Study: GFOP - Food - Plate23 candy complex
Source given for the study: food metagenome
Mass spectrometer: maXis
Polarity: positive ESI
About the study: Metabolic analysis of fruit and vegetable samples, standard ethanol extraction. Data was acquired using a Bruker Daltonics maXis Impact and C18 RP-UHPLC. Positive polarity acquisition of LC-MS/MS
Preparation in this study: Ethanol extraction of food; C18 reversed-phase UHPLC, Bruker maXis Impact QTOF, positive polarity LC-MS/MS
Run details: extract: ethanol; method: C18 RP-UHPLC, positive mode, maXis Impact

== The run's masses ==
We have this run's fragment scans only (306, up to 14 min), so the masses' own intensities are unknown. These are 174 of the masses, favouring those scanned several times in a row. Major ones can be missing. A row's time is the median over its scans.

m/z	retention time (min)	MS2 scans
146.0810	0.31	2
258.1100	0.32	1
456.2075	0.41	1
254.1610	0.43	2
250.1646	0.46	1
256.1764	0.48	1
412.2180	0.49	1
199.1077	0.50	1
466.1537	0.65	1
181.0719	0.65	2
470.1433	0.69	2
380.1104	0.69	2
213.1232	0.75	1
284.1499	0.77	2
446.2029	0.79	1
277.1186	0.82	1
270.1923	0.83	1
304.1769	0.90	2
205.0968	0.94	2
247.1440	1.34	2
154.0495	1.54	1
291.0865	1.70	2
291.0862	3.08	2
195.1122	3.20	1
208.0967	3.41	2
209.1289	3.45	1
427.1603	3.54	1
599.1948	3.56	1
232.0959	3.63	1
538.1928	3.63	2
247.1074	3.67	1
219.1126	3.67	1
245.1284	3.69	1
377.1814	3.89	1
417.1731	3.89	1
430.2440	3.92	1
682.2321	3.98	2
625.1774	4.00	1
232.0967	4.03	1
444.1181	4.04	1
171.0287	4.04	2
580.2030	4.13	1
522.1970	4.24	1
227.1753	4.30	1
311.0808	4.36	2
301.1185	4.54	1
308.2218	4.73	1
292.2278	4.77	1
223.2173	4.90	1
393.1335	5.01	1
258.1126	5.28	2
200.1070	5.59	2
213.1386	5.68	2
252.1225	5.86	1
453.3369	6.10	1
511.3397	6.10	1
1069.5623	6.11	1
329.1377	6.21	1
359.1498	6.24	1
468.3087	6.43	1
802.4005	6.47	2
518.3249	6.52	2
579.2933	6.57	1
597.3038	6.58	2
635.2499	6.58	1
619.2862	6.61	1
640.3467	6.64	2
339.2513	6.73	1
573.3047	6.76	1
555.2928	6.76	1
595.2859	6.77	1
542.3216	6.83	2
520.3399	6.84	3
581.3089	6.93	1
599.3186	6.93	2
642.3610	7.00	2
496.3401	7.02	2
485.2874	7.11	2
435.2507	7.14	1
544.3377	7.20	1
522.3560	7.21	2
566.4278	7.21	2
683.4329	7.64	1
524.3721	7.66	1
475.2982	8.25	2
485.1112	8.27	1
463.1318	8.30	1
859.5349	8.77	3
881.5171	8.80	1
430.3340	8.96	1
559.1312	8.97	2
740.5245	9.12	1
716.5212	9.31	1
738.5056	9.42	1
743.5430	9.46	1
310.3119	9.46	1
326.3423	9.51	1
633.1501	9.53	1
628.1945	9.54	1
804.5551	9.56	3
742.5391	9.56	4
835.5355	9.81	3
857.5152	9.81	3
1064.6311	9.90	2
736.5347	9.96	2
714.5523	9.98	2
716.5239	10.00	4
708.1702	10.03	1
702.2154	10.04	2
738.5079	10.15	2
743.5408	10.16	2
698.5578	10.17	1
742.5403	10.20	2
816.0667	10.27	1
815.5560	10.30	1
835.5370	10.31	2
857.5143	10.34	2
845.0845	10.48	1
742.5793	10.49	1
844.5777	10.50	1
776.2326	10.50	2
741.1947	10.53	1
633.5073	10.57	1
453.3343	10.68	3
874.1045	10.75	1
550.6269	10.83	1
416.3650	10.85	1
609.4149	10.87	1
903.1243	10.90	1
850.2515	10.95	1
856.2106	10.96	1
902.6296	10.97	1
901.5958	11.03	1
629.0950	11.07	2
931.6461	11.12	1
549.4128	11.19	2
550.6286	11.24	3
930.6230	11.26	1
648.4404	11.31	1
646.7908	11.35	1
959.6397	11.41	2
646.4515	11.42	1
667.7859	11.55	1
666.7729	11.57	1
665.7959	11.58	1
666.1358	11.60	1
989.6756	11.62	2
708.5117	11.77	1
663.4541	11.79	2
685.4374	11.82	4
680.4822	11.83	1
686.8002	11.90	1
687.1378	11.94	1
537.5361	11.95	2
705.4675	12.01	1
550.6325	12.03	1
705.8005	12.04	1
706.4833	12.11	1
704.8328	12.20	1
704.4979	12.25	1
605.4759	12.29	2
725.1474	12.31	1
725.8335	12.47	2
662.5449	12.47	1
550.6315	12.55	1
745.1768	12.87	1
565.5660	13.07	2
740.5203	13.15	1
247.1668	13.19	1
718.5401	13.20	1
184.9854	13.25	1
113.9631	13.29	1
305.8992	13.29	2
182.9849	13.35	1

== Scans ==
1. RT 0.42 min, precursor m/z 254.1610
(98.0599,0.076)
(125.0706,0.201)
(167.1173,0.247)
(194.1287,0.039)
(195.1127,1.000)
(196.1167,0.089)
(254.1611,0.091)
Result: [M+H]+ of C11H19N5O2; a weak lead is Verpacamide A, NC(N)=NCCCC1NC(=O)C2CCCN2C1=O or something close to it. Estimated probability 0.68. Class: Carboxylic acids and derivatives.
Annotated peaks:
- 98.0599: C5H8NO+
- 125.0706: C6H9N2O+
- 167.1173: C9H15N2O+
- 195.1127: C10H15N2O2+
- 254.1611: C11H20N5O2+ precursor

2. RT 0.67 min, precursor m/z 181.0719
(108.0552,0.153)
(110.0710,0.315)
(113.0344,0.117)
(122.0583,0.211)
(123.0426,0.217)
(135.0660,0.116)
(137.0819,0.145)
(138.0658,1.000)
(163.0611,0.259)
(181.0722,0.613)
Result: C7H8N4O2, seen as [M+H]+. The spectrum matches Theobromine, Cn1cnc2c1c(=O)[nH]c(=O)n2C (MSI level 2).
Annotated peaks:
- 108.0552: C5H6N3+
- 110.0710: C5H8N3+
- 113.0344: C4H5N2O2+
- 122.0583: C5H6N4+•
- 123.0426: C5H5N3O+•
- 135.0660: C6H7N4+
- 137.0819: C6H9N4+
- 138.0658: C6H8N3O+
- 163.0611: C7H7N4O+
- 181.0722: C7H9N4O2+ precursor

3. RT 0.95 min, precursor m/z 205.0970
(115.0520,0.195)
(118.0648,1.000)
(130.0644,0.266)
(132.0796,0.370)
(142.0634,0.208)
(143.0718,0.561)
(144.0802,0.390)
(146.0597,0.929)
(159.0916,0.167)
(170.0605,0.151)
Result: Neutral formula C11H12N2O2 ([M+H]+); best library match Tryptophan, SMILES C(c1c[nH]c2ccccc12)C(N)C(=O)O.
Annotated peaks:
- 118.0648: C8H8N+ from *c1c[nH]c2ccccc12
- 130.0644: C9H8N+ indolylmethyl (quinolinium)
- 132.0796: C9H10N+ from *Cc1c[nH]c2ccccc12
- 143.0718: C10H9N+•
- 144.0802: C10H10N+
- 146.0597: C9H8NO+
- 159.0916: C10H11N2+ tryptophan immonium
- 170.0605: C11H8NO+

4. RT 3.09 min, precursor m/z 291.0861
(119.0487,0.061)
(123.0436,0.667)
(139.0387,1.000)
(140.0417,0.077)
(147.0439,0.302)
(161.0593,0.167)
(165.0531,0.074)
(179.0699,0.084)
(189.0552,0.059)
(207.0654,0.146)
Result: [M+H]+ of epicatechin (C15H14O6); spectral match. Oc1cc(O)c2c(c1)OC(c1ccc(O)c(O)c1)C(O)C2 Alternative with the same formula: 3`,4,4`,5,7-Pentahydroxyflavan (Oc1cc(O)c2c(c1)OC(c1ccc(O)c(O)c1)CC2O).
Annotated peaks:
- 119.0487: C8H7O+
- 123.0436: C7H7O2+
- 139.0387: C7H7O3+
- 147.0439: C9H7O2+
- 161.0593: C10H9O2+
- 179.0699: C10H11O3+
- 189.0552: C11H9O3+
- 207.0654: C11H11O4+

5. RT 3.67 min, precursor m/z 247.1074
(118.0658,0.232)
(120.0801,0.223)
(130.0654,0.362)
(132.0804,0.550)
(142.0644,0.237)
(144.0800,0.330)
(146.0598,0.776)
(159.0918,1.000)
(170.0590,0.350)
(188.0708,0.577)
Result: Neutral formula C13H14N2O3 ([M+H]+); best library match N-Acetyltryptophan, SMILES CC(O)=NC(Cc1c[nH]c2ccccc12)C(=O)O.
Annotated peaks:
- 118.0658: C8H8N+ from *c1c[nH]c2ccccc12
- 130.0654: C9H8N+ indolylmethyl (quinolinium)
- 132.0804: C9H10N+ from *Cc1c[nH]c2ccccc12
- 142.0644: C10H8N+
- 144.0800: C10H10N+
- 146.0598: C9H8NO+
- 159.0918: C10H11N2+ tryptophan immonium
- 170.0590: C11H8NO+
- 188.0708: C11H10NO2+ from *C(Cc1c[nH]c2ccccc12)C(=O)O

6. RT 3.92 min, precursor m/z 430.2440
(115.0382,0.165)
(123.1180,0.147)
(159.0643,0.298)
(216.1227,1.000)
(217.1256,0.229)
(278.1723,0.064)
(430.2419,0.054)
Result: Likely COC(=O)CCC(=O)OCCN1C(C)(C)CC(OC(=O)CCC(=O)OC)CC1(C)C (C21H35NO8, [M+H]+). Estimated probability 0.77.
Annotated peaks:
- 115.0382: C5H7O3+ from *C(=O)CCC(=O)OC
- 159.0643: C7H11O4+ from *CCOC(=O)CCC(=O)OC
- 216.1227: C10H18NO4+
- 430.2419: C21H36NO8+ precursor
Structure candidates for C21H35NO8 [M+H]+, most likely first:
- COC(=O)CCC(=O)OCCN1C(C)(C)CC(OC(=O)CCC(=O)OC)CC1(C)C (77%)
- something else (23%)

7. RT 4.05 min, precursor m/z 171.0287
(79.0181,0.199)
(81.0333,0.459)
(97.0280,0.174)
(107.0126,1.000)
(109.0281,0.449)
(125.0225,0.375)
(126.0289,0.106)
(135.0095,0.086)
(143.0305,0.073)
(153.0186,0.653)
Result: Formula C7H6O5, ion [M+H]+. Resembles Gallic acid (O=C(O)c1cc(O)c(O)c(O)c1) but not peak for peak; possibly an isomer.
Annotated peaks:
- 79.0181: C5H3O+
- 81.0333: C5H5O+
- 97.0280: C5H5O2+
- 109.0281: C6H5O2+
- 125.0225: C6H5O3+
- 153.0186: C7H5O4+

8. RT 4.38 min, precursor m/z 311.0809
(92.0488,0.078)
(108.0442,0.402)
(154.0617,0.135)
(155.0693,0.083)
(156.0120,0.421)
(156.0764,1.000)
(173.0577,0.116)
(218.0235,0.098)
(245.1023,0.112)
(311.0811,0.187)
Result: Likely Sulfadimethoxine, COc1cc(NS(=O)(=O)c2ccc(N)cc2)nc(OC)n1 (C12H14N4O4S, [M+H]+). Estimated probability 0.79.
Annotated peaks:
- 92.0488: C6H6N+ from *c1ccc(N)cc1
- 108.0442: C6H6NO+
- 154.0617: C6H8N3O2+ from *Nc1cc(OC)nc(OC)n1
- 155.0693: C8H11O3+
- 156.0120: C6H6NO2S+ from *S(=O)(=O)c1ccc(N)cc1
- 156.0764: C6H10N3O2+ from *Nc1cc(OC)nc(OC)n1
- 173.0577: C9H7N3O+•
- 218.0235: C6H8N3O4S+ from *S(=O)(=O)Nc1cc(OC)nc(OC)n1
- 245.1023: C12H13N4O2+
- 311.0811: C12H15N4O4S+ precursor
Structure candidates for C12H14N4O4S [M+H]+, most likely first:
- Sulfadimethoxine, COc1cc(NS(=O)(=O)c2ccc(N)cc2)nc(OC)n1 (79%)
- sulphamoprine, COc1cc(OC)nc(NS(=O)(=O)c2ccc(N)cc2)n1 (9%)
- Sulfadoxine, COc1ncnc(NS(=O)(=O)c2ccc(N)cc2)c1OC (5%)
- something else (7%)

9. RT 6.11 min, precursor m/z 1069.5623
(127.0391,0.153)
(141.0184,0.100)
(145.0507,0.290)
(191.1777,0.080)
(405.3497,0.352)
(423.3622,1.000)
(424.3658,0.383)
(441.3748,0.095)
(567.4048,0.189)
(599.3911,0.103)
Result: Likely Soyasaponin bg, CC1=C(O)C(=O)CC(OC2CC(C)(C)CC3C4=CCC5C6(C)CCC(OC7OC(C(=O)O)C(O)C(O)C7OC7OC(CO)C(O)C(O)C7OC7OC(C)C(O)C(O)C7O)C(C)(CO)C6CCC5(C)C4(C)CCC23C)O1 or a close isomer (C54H84O21, [M+H]+). This ion alone may not settle the call. Estimated probability 0.72.
Annotated peaks:
- 127.0391: C6H7O3+
- 141.0184: C6H5O4+
- 405.3497: C30H45+
- 423.3622: C30H47O+
- 599.3911: C36H55O7+

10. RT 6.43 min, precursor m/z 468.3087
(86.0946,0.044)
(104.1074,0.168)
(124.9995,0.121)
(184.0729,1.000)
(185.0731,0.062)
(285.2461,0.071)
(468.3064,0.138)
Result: Lipid: LPC 14:0 (C22H46NO7P, [M+H]+).
Annotated peaks:
- 104.1074: C5H14NO+
- 124.9995: C2H6O4P+
- 184.0729: C5H15NO4P+
- 468.3064: C22H47NO7P+ precursor

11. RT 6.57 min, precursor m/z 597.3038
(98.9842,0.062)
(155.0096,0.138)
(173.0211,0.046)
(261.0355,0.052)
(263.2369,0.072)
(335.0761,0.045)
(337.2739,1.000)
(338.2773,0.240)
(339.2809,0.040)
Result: A weak lead: LPI 18:2, C27H49O12P, [M+H]+. Estimated probability 0.67.
Annotated peaks:
- 98.9842: H4O4P+
- 155.0096: C3H8O5P+
- 173.0211: C3H10O6P+
- 261.0355: C6H14O9P+
- 263.2369: C18H31O+
- 337.2739: C21H37O3+

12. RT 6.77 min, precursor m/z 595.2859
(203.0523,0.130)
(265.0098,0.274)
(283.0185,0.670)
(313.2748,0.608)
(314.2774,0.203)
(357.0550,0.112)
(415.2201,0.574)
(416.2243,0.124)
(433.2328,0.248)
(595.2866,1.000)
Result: Probably LPI 16:0, C25H49O12P, as [M+Na]+. Estimated probability 0.82.
Annotated peaks:
- 203.0523: C6H12NaO6+
- 283.0185: C6H13NaO9P+
- 357.0550: C9H19NaO11P+
- 415.2201: C19H37NaO6P+
- 433.2328: C19H39NaO7P+
- 595.2866: C25H49NaO12P+ precursor

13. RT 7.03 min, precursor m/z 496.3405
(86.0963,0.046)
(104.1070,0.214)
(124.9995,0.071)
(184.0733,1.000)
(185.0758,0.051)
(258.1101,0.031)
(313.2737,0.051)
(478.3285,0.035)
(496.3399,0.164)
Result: LPC 16:0, C24H50NO7P, [M+H]+; lysophosphatidylcholine by its class-specific fragments. The spectrum gives chain length, not branching or attachment site.
Annotated peaks:
- 86.0963: C5H12N+
- 104.1070: C5H14NO+
- 124.9995: C2H6O4P+
- 184.0733: C5H15NO4P+
- 313.2737: C19H37O3+
- 496.3399: C24H51NO7P+ precursor

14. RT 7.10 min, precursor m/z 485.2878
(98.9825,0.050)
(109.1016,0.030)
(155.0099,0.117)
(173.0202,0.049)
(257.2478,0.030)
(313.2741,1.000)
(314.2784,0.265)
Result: C22H45O9P, seen as [M+H]+: LPG 16:0.
Annotated peaks:
- 109.1016: C8H13+
- 155.0099: C3H8O5P+
- 173.0202: C3H10O6P+
- 257.2478: C16H33O2+
- 313.2741: C19H37O3+

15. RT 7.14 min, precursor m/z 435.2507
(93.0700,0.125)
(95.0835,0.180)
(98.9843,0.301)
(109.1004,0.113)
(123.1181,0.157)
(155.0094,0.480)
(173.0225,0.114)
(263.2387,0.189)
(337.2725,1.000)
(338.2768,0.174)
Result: A weak lead: LPA 18:2, C21H39O7P, [M+H]+. Estimated probability 0.57.
Annotated peaks:
- 93.0700: C7H9+
- 98.9843: H4O4P+
- 109.1004: C8H13+
- 155.0094: C3H8O5P+
- 337.2725: C21H37O3+

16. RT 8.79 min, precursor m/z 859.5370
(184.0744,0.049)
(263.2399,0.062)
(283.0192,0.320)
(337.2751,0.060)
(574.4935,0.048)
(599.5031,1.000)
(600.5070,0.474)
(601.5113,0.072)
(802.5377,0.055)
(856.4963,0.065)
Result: Probably PI 36:4, C45H79O13P, as [M+H]+. This ion alone may not settle the call. Estimated probability 0.85.
Annotated peaks:
- 599.5031: C39H67O4+

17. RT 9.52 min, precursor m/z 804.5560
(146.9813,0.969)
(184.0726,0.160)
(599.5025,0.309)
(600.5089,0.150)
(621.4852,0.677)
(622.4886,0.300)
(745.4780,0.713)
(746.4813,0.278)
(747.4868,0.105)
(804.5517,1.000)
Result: A weak lead: PC 36:4, C44H80NO8P, [M+Na]+. Estimated probability 0.60.
Annotated peaks:
- 146.9813: C2H5NaO4P+
- 745.4780: C41H71NaO8P+
- 804.5517: C44H80NNaO8P+ precursor

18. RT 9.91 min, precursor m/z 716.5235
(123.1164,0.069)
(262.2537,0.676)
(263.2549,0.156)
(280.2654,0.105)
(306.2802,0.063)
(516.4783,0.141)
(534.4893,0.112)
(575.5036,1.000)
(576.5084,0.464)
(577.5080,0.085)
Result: PE 34:2, C39H74NO8P, [M+H]+; phosphatidylethanolamine by its class-specific fragments. Only the total of carbons and double bonds is known.
Annotated peaks:
- 123.1164: C9H15+
- 516.4783: C34H62NO2+
- 534.4893: C34H64NO3+
- 575.5036: C37H67O4+

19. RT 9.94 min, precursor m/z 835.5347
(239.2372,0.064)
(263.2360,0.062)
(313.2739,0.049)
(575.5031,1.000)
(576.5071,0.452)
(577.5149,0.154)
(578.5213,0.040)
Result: A weak lead: PI 34:2, C43H79O13P, [M+H]+. Estimated probability 0.64.
Annotated peaks:
- 239.2372: C16H31O+
- 263.2360: C18H31O+
- 313.2739: C19H37O3+
- 575.5031: C37H67O4+

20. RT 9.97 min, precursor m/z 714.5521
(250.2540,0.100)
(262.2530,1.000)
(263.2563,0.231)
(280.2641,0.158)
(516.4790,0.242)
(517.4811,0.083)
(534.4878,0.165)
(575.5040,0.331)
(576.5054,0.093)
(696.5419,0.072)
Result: A weak lead: HexCer 34:2;O3, C40H75NO9, [M+H]+. Estimated probability 0.54.
Annotated peaks:
- 262.2530: C18H32N+
- 280.2641: C18H34NO+
- 534.4878: C34H64NO3+
- 575.5040: C37H67O4+
- 696.5419: C40H74NO8+

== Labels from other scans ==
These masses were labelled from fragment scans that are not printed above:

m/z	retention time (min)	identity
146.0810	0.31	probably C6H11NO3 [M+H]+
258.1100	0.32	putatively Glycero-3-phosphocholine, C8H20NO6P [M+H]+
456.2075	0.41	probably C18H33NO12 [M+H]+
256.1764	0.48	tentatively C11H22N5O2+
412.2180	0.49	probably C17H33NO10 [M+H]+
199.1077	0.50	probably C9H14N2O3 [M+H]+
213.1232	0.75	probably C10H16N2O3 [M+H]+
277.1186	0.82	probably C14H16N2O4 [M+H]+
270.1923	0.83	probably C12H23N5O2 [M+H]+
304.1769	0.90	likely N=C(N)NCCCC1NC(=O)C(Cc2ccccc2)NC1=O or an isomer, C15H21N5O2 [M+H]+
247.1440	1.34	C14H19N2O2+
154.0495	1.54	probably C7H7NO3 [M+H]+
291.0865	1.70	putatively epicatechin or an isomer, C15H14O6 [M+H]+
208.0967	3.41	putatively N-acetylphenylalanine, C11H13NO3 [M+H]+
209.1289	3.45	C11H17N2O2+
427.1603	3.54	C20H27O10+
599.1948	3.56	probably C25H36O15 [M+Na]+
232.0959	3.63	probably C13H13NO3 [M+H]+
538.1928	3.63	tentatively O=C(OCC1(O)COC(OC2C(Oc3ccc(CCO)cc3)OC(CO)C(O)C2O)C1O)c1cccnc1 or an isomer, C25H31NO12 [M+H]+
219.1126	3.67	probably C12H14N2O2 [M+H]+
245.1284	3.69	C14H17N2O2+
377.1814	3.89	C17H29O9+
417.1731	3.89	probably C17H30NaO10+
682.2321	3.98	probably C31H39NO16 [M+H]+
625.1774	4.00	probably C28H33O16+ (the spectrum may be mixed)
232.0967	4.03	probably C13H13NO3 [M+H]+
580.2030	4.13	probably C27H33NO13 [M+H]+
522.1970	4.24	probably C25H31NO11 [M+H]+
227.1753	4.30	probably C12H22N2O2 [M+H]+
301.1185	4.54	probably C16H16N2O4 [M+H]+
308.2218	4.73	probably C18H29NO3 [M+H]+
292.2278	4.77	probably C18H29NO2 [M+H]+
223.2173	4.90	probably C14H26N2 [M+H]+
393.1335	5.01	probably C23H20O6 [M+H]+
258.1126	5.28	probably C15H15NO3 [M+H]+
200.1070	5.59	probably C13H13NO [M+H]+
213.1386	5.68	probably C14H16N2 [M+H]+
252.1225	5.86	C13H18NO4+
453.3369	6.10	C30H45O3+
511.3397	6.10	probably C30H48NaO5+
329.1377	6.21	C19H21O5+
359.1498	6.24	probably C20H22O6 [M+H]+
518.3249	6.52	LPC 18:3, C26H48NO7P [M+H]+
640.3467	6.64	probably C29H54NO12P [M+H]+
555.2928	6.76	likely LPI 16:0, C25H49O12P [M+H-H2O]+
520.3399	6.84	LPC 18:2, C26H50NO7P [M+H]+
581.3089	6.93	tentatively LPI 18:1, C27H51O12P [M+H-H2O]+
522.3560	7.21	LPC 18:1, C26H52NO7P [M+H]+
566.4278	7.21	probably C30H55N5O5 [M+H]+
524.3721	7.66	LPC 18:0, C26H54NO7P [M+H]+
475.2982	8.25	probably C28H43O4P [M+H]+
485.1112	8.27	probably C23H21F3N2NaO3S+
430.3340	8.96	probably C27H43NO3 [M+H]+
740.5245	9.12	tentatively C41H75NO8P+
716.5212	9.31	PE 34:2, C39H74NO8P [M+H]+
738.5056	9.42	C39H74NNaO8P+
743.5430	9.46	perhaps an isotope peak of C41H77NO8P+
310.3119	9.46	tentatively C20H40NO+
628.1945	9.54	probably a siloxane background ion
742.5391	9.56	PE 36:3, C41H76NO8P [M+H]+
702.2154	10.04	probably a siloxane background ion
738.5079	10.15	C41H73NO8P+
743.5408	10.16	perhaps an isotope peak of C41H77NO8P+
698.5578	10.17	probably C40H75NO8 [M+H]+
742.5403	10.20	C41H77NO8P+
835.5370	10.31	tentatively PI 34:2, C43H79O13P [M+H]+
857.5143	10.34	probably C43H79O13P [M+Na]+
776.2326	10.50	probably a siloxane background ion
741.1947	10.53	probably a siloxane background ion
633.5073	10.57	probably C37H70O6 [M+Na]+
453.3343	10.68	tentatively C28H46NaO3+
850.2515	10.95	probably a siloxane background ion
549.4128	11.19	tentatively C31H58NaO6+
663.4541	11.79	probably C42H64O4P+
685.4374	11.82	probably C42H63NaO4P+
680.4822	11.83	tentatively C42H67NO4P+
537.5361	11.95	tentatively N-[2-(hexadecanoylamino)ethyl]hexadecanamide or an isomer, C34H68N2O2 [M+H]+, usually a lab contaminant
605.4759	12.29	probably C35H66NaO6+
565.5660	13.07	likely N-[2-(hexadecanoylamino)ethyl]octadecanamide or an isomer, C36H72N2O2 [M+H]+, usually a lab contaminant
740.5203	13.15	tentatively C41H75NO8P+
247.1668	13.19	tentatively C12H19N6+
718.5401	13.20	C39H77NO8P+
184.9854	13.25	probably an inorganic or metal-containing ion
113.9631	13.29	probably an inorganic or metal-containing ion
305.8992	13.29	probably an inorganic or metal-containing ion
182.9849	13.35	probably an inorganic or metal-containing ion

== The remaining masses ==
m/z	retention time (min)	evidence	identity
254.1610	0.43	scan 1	tentatively Verpacamide A or an isomer, C11H19N5O2 [M+H]+
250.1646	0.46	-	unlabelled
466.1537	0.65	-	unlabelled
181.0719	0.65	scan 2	putatively Theobromine, C7H8N4O2 [M+H]+
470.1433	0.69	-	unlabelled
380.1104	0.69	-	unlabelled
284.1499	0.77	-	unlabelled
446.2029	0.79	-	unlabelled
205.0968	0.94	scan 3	putatively Tryptophan, C11H12N2O2 [M+H]+
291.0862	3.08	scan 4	putatively epicatechin or an isomer, C15H14O6 [M+H]+
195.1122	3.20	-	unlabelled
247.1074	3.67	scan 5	putatively N-Acetyltryptophan, C13H14N2O3 [M+H]+
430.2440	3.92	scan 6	likely COC(=O)CCC(=O)OCCN1C(C)(C)CC(OC(=O)CCC(=O)OC)CC1(C)C, C21H35NO8 [M+H]+, usually a lab contaminant
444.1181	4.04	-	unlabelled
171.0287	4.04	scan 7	tentatively Gallic acid or an isomer, C7H6O5 [M+H]+
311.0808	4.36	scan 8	likely Sulfadimethoxine, C12H14N4O4S [M+H]+, often an added standard
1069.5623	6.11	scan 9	likely Soyasaponin bg or an isomer, C54H84O21 [M+H]+
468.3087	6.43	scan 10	LPC 14:0, C22H46NO7P [M+H]+
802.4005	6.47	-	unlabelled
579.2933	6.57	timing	probably [M+H-H2O]+ of the molecule that gives 597.3038 (tentatively LPI 18:2)
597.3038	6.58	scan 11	tentatively LPI 18:2, C27H49O12P [M+H]+
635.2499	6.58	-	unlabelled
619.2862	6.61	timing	probably [M+Na]+ of the molecule that gives 597.3038 (tentatively LPI 18:2)
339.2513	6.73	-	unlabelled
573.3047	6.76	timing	probably [M+H]+ of the molecule that gives 595.2859 (likely LPI 16:0)
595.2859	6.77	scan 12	likely LPI 16:0, C25H49O12P [M+Na]+
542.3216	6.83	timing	probably [M+Na]+ of the molecule that gives 520.3399 (LPC 18:2)
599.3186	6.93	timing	probably [M+H]+ of the molecule that gives 581.3089 (tentatively LPI 18:1)
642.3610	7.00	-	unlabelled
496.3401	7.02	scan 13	LPC 16:0, C24H50NO7P [M+H]+
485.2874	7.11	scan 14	putatively LPG 16:0, C22H45O9P [M+H]+
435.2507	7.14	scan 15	tentatively LPA 18:2, C21H39O7P [M+H]+
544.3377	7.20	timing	probably [M+Na]+ of the molecule that gives 522.3560 (LPC 18:1)
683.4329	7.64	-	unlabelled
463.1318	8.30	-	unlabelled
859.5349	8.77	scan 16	likely PI 36:4, C45H79O13P [M+H]+
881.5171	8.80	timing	probably [M+Na]+ of the molecule that gives 859.5349 (likely PI 36:4)
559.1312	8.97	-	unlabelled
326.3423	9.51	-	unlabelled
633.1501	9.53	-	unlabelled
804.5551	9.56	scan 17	tentatively PC 36:4, C44H80NO8P [M+Na]+
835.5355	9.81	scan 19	tentatively PI 34:2, C43H79O13P [M+H]+
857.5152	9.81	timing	probably [M+Na]+ of the molecule that gives 835.5355 (tentatively PI 34:2)
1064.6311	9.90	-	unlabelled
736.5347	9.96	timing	probably [M+Na]+ of the molecule that gives 714.5523 (tentatively HexCer 34:2;O3)
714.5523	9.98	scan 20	tentatively HexCer 34:2;O3, C40H75NO9 [M+H]+
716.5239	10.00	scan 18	PE 34:2, C39H74NO8P [M+H]+
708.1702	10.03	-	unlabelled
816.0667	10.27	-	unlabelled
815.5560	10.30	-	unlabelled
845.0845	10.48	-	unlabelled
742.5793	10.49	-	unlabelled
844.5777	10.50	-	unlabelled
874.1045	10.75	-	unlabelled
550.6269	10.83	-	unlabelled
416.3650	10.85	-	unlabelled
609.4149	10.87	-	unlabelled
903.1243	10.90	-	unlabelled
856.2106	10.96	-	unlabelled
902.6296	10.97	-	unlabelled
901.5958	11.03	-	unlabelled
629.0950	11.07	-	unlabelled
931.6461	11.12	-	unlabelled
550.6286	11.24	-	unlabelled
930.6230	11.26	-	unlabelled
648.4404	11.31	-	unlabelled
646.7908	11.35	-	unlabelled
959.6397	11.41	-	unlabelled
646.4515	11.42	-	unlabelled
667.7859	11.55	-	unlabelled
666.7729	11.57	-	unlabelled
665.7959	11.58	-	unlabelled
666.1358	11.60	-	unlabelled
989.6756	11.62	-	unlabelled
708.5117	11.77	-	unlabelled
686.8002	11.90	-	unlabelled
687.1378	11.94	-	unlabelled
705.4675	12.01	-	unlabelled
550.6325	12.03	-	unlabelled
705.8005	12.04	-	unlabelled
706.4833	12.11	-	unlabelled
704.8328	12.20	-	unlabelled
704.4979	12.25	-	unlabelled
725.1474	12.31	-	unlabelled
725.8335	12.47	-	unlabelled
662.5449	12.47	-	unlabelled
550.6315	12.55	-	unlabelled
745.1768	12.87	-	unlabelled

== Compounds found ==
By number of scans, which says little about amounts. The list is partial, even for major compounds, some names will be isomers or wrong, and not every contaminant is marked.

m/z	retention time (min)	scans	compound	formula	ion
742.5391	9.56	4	PE 36:3	C41H76NO8P	[M+H]+
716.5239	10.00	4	PE 34:2	C39H74NO8P	[M+H]+
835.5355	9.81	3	tentatively PI 34:2	C43H79O13P	[M+H]+
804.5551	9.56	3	tentatively PC 36:4	C44H80NO8P	[M+Na]+
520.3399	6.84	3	LPC 18:2	C26H50NO7P	[M+H]+
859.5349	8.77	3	likely PI 36:4	C45H79O13P	[M+H]+
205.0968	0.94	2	putatively Tryptophan	C11H12N2O2	[M+H]+
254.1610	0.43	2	tentatively Verpacamide A or an isomer	C11H19N5O2	[M+H]+
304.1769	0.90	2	likely N=C(N)NCCCC1NC(=O)C(Cc2ccccc2)NC1=O or an isomer	C15H21N5O2	[M+H]+
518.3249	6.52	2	LPC 18:3	C26H48NO7P	[M+H]+
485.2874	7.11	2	putatively LPG 16:0	C22H45O9P	[M+H]+
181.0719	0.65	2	putatively Theobromine	C7H8N4O2	[M+H]+
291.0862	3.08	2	putatively epicatechin or an isomer	C15H14O6	[M+H]+
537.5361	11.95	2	tentatively N-[2-(hexadecanoylamino)ethyl]hexadecanamide or an isomer, usually a lab contaminant	C34H68N2O2	[M+H]+
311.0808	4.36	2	likely Sulfadimethoxine, often an added standard	C12H14N4O4S	[M+H]+
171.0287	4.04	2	tentatively Gallic acid or an isomer	C7H6O5	[M+H]+
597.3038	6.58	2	tentatively LPI 18:2	C27H49O12P	[M+H]+
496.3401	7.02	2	LPC 16:0	C24H50NO7P	[M+H]+
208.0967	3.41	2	putatively N-acetylphenylalanine	C11H13NO3	[M+H]+
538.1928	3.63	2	tentatively O=C(OCC1(O)COC(OC2C(Oc3ccc(CCO)cc3)OC(CO)C(O)C2O)C1O)c1cccnc1 or an isomer	C25H31NO12	[M+H]+
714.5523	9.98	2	tentatively HexCer 34:2;O3	C40H75NO9	[M+H]+
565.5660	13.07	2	likely N-[2-(hexadecanoylamino)ethyl]octadecanamide or an isomer, usually a lab contaminant	C36H72N2O2	[M+H]+
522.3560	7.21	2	LPC 18:1	C26H52NO7P	[M+H]+
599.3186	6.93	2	tentatively LPI 18:1	C27H51O12P	probably [M+H]+
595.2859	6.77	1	likely LPI 16:0	C25H49O12P	[M+Na]+
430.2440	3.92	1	likely COC(=O)CCC(=O)OCCN1C(C)(C)CC(OC(=O)CCC(=O)OC)CC1(C)C, usually a lab contaminant	C21H35NO8	[M+H]+
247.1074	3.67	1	putatively N-Acetyltryptophan	C13H14N2O3	[M+H]+
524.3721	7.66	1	LPC 18:0	C26H54NO7P	[M+H]+
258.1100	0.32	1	putatively Glycero-3-phosphocholine	C8H20NO6P	[M+H]+
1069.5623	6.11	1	likely Soyasaponin bg or an isomer	C54H84O21	[M+H]+
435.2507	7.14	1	tentatively LPA 18:2	C21H39O7P	[M+H]+
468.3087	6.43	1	LPC 14:0	C22H46NO7P	[M+H]+